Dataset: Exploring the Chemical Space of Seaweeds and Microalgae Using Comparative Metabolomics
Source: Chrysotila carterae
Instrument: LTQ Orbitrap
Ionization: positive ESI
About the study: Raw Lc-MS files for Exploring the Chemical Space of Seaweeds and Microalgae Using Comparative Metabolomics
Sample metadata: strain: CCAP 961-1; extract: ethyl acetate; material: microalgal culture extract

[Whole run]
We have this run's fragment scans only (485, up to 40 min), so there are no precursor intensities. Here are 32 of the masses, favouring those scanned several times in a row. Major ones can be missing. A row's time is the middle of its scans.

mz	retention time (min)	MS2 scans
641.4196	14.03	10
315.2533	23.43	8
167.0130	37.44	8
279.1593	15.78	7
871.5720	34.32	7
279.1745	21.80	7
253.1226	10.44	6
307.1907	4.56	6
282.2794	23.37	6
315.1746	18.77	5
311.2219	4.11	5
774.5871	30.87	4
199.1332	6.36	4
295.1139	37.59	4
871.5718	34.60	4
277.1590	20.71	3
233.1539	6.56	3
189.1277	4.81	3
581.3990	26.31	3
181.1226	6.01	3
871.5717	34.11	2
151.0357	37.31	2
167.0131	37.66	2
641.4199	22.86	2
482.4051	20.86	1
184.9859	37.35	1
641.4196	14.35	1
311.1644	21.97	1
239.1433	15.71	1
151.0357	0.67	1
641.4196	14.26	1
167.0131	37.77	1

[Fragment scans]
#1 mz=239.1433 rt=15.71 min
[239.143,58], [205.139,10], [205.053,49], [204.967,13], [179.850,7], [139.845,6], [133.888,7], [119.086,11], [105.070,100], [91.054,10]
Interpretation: C17H19O+; most likely C17H18O as [M+H]+. No structure assigned. This scan alone may not settle the call. Estimated probability 0.90.
Peaks:
- 239.143 C17H19O+ (precursor)
- 119.086 C9H11+ (C8H8O lost)
- 105.070 C8H9+ (C9H10O lost)
- 91.054 C7H7+ (C10H12O lost)

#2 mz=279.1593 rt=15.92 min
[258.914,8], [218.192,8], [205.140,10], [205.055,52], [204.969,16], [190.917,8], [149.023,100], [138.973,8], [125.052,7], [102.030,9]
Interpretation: C16H23O4+; most likely C16H22O4 as [M+H]+. No structure assigned. Estimated probability 0.87. Likely class: Benzene and substituted derivatives.
Peaks:
- 149.023 C8H5O3+ (C8H18O lost)
Candidates for C16H22O4 [M+H]+, with the chance of each:
- Diisobutyl phthalate, CC(C)COC(=O)c1ccccc1C(=O)OCC(C)C: 0.06
- Octyl hydrogen phthalate, CCCCCCCCOC(=O)c1ccccc1C(=O)O: 0.04
- Dibutyl phthalate, CCCCOC(=O)c1ccccc1C(=O)OCCCC: 0.03
- other: 0.87

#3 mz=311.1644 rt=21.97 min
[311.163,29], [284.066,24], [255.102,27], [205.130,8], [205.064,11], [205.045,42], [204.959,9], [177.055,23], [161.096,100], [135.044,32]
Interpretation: Tentatively Avobenzone, COc1ccc(C(=O)CC(=O)c2ccc(C(C)(C)C)cc2)cc1 (C20H22O3, [M+H]+). Estimated probability 0.54. Likely class: Linear 1,3-diarylpropanoids. This scan alone may not settle the call.
Peaks:
- 311.163 C20H23O3+ (precursor)
- 255.102 C16H15O3+ (C4H8 lost)
- 177.055 C10H9O3+ (C10H14 lost)
- 161.096 C11H13O+ (C9H10O2 lost)
- 135.044 C8H7O2+ (C12H16O lost)
Candidates for C20H22O3 [M+H]+, with the chance of each:
- Avobenzone, COc1ccc(C(=O)CC(=O)c2ccc(C(C)(C)C)cc2)cc1: 0.54
- other: 0.46

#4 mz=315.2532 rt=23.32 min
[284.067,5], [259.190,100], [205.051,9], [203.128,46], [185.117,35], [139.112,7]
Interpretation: Level 2: Dibutyl sebacate | C18H34O4 | [M+H]+ | CCCCOC(=O)CCCCCCCCC(=O)OCCCC. Compound class: Fatty Acyls.
Peaks:
- 259.190 C14H27O4+ from *OC(=O)CCCCCCCCC(=O)OCCCC
- 203.128 C10H19O4+ (C8H16 lost)
- 185.117 C10H17O3+ (C8H18O lost)
- 139.112 C9H15O+ (C9H20O3 lost)

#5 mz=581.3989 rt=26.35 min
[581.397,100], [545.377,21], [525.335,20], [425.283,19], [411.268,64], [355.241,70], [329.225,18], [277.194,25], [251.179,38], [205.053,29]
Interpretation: C40H53O3+; most likely C40H52O3 as [M+H]+. No structure assigned. Estimated probability 0.81. Likely class: Prenol lipids.
Peaks:
- 581.397 C40H53O3+ (precursor)
- 545.377 C40H49O+ (2 H2O lost)
- 525.335 C36H45O3+ (C4H8 lost)
- 425.283 C31H37O+ (C9H16O2 lost)
- 411.268 C30H35O+ (C10H18O2 lost)
- 355.241 C27H31+
- 277.194 C21H25+
- 251.179 C19H23+

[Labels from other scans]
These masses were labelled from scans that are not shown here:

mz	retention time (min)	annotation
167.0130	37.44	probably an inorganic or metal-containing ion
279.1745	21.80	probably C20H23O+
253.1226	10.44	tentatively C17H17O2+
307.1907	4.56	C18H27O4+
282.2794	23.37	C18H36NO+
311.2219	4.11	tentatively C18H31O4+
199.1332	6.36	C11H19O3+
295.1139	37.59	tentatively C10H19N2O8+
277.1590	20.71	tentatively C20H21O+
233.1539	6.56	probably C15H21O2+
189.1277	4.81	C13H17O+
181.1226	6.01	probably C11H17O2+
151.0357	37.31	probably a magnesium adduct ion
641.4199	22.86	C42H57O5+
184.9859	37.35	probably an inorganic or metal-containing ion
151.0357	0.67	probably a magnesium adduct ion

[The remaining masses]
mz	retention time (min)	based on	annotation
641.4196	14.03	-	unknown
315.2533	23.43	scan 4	putatively Dibutyl sebacate, C18H34O4 [M+H]+, usually a lab contaminant
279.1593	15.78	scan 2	probably C16H22O4 [M+H]+
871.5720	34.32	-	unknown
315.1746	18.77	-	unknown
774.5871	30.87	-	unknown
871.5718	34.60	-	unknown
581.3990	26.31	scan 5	probably C40H52O3 [M+H]+
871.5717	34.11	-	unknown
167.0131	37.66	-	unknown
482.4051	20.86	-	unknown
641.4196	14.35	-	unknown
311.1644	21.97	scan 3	tentatively Avobenzone, C20H22O3 [M+H]+
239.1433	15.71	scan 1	probably C17H18O [M+H]+
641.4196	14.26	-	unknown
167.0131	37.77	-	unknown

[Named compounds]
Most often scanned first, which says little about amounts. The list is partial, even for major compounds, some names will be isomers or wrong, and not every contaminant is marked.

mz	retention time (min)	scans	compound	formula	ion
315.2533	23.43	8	putatively Dibutyl sebacate, usually a lab contaminant	C18H34O4	[M+H]+
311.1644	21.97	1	tentatively Avobenzone	C20H22O3	[M+H]+